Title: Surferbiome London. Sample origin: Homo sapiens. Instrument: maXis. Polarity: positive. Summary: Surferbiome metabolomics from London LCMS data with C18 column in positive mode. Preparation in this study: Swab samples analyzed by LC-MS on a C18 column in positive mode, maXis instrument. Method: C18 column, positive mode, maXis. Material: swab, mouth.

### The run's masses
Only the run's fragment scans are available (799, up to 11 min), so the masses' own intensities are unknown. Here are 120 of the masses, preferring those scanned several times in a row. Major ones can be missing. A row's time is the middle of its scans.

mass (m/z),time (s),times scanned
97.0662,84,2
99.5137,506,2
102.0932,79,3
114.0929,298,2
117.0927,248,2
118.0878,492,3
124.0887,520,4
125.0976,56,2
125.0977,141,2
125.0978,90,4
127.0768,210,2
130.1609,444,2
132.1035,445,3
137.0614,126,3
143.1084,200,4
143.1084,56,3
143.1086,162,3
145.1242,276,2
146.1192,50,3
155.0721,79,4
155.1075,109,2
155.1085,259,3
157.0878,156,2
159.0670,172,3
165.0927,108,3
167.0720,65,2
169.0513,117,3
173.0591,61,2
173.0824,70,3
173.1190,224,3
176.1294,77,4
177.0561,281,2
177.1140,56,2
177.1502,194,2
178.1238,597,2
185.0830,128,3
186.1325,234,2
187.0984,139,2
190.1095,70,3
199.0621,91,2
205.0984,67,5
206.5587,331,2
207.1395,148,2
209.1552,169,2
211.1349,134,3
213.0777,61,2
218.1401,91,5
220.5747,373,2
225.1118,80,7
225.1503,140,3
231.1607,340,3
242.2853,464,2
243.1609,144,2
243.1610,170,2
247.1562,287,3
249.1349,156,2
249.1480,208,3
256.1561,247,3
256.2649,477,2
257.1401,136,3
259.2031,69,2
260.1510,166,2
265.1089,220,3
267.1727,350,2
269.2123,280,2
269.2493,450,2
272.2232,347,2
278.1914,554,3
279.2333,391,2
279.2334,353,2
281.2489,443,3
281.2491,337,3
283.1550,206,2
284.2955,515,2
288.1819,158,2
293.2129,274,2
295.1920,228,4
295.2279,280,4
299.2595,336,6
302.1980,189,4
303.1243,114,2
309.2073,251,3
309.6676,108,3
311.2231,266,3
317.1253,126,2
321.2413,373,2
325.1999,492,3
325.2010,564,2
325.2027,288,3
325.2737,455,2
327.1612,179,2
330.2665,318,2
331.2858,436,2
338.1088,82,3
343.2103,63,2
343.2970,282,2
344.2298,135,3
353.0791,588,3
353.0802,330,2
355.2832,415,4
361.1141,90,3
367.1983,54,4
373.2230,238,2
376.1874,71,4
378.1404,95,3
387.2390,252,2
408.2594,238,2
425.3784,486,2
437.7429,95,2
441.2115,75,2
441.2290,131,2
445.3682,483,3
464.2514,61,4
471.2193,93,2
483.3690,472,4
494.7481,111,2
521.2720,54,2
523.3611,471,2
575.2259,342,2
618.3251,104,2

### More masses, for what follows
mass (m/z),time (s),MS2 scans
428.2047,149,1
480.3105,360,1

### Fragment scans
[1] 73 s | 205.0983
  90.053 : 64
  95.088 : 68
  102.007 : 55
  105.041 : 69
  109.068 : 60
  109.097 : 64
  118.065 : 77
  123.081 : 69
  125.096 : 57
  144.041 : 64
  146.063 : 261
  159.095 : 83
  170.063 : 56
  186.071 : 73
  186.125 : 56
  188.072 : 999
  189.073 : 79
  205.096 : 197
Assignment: Ion C11H13N2O2+, likely [M+H]+ of C11H12N2O2; structure open.

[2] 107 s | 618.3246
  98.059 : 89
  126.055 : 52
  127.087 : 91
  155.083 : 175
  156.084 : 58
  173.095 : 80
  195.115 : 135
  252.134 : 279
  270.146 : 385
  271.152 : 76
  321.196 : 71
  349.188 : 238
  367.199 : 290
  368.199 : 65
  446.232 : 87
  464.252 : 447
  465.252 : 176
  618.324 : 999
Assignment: Ion C29H44N7O8+, likely [M+H]+ of C29H43N7O8; structure open. (p = 0.86).
Possible structures for C29H43N7O8 [M+H]+ (probability):
NCC(=O)N1CCCC1C(=O)N1CCCC1C(=O)N1CCCC1C(=O)N1CCCC1C(=O)N1CCCC1C(=O)NCC(=O)O (in silico) 17%
not listed 83%
Peak assignments:
98.059 = C5H8NO+
126.055 = C6H8NO2+
173.095 = C12H13O+
195.115 = C15H15+
252.134 = C12H18N3O3+
270.146 = C13H16N7+
271.152 = C14H23O5+
321.196 = C21H25N2O+
367.199 = C22H27N2O3+
464.252 = C27H34N3O4+
618.324 = precursor

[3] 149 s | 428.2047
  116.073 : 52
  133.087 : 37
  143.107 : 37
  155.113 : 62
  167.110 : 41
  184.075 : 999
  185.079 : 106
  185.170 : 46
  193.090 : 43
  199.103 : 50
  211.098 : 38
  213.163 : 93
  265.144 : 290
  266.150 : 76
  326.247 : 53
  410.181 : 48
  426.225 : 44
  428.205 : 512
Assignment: Tentatively the lipid LPC 9:1;O2 (C17H34NO9P, [M+H]+). A better scan would help confirm this. (p = 0.63).
Peak assignments:
184.075 = C12H10NO+
213.163 = C16H21+
428.205 = precursor

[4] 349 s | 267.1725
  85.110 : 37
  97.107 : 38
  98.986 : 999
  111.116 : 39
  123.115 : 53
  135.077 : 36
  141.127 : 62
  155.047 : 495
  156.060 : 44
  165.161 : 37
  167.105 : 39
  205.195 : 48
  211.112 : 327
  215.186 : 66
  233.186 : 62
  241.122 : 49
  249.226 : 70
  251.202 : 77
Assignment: Tentatively Tributyl phosphate, CCCCOP(=O)(OCCCC)OCCCC (C12H27O4P, [M+H]+). Some main peaks are unassigned, so the spectrum may be mixed.

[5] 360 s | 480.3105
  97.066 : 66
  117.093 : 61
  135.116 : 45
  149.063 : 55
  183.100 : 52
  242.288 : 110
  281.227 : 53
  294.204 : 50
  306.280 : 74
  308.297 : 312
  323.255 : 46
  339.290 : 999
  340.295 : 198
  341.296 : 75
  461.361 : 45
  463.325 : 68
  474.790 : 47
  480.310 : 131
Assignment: Lipid: LPE 18:1 (C23H46NO7P, [M+H]+).
Peak assignments:
135.116 = C10H15+
183.100 = C10H15O3+
281.227 = C21H29+
323.255 = C20H35O3+
480.310 = precursor

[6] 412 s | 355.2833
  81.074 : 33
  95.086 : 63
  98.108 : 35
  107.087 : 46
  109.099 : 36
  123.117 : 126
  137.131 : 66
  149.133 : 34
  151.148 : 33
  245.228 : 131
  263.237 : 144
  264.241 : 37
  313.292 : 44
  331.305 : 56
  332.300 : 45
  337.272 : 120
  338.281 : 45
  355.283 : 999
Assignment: Tentatively the lipid MG 18:2 (C21H38O4, [M+H]+).

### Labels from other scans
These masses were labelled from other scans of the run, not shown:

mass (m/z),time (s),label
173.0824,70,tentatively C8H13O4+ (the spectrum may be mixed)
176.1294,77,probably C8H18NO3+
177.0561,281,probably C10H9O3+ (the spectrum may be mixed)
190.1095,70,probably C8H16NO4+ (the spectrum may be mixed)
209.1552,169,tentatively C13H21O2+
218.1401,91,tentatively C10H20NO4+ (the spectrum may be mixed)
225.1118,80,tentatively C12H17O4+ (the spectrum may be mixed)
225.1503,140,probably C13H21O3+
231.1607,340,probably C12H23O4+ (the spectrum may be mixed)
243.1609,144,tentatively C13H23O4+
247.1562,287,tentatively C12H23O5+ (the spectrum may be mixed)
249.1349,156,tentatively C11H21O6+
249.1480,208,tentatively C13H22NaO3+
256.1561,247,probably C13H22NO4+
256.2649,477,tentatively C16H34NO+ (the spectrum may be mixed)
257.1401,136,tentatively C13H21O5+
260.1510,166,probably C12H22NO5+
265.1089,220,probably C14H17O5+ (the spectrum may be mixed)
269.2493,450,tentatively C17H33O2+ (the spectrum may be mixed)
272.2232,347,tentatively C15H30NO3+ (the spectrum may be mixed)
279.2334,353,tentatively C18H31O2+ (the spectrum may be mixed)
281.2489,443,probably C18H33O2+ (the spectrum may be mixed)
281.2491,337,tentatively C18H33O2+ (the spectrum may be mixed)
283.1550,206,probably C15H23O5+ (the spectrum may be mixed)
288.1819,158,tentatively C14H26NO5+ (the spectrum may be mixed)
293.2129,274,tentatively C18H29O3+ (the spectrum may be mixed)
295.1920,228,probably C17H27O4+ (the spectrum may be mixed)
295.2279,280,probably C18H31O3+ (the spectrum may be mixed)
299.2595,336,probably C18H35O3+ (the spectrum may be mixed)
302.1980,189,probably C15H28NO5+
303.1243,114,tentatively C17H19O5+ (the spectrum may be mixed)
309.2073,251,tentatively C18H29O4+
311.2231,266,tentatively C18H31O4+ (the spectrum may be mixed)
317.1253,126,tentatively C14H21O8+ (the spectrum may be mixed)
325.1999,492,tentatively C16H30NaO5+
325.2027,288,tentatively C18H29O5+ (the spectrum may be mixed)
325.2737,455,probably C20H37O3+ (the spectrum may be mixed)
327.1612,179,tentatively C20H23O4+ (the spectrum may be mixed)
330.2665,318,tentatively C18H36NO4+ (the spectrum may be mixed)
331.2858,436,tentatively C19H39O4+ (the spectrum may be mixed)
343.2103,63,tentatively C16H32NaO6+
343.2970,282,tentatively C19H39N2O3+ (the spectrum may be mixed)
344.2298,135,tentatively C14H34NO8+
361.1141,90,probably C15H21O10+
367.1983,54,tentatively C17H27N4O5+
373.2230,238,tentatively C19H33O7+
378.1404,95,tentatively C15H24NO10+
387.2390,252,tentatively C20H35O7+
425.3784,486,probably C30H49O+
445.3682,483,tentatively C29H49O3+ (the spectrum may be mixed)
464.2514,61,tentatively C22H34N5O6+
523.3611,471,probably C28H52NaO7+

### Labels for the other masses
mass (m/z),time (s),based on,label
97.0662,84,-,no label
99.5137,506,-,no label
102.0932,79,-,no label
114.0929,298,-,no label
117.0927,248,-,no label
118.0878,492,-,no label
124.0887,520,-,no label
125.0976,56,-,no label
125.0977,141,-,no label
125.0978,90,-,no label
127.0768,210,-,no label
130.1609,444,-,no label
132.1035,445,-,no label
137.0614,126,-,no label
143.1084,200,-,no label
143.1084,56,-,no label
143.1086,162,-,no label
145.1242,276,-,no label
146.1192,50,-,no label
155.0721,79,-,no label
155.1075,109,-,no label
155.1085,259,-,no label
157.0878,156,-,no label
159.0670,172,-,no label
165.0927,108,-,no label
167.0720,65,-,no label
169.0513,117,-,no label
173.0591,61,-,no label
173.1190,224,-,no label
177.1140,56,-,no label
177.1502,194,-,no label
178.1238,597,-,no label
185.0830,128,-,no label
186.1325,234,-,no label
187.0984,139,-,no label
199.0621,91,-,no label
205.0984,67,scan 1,probably C11H12N2O2 [M+H]+
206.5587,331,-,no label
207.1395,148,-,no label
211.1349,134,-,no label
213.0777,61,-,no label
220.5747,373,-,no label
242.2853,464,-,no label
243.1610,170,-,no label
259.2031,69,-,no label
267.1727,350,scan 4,"tentatively Tributyl phosphate, C12H27O4P [M+H]+ (the spectrum may be mixed), usually a lab contaminant"
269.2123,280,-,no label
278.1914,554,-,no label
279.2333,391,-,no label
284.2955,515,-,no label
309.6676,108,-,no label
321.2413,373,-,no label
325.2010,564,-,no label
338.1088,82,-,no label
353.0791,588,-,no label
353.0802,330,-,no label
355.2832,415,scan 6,"tentatively MG 18:2, C21H38O4 [M+H]+"
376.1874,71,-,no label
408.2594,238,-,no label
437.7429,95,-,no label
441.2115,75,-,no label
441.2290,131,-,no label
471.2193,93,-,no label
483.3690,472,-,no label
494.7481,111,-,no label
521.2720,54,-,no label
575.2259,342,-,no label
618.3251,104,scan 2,probably C29H43N7O8 [M+H]+
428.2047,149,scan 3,"tentatively LPC 9:1;O2, C17H34NO9P [M+H]+"
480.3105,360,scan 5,"LPE 18:1, C23H46NO7P [M+H]+"

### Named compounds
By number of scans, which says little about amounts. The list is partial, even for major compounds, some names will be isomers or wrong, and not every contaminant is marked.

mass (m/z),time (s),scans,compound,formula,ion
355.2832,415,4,tentatively MG 18:2,C21H38O4,[M+H]+
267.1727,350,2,"tentatively Tributyl phosphate (the spectrum may be mixed), usually a lab contaminant",C12H27O4P,[M+H]+
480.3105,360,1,LPE 18:1,C23H46NO7P,[M+H]+
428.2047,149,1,tentatively LPC 9:1;O2,C17H34NO9P,[M+H]+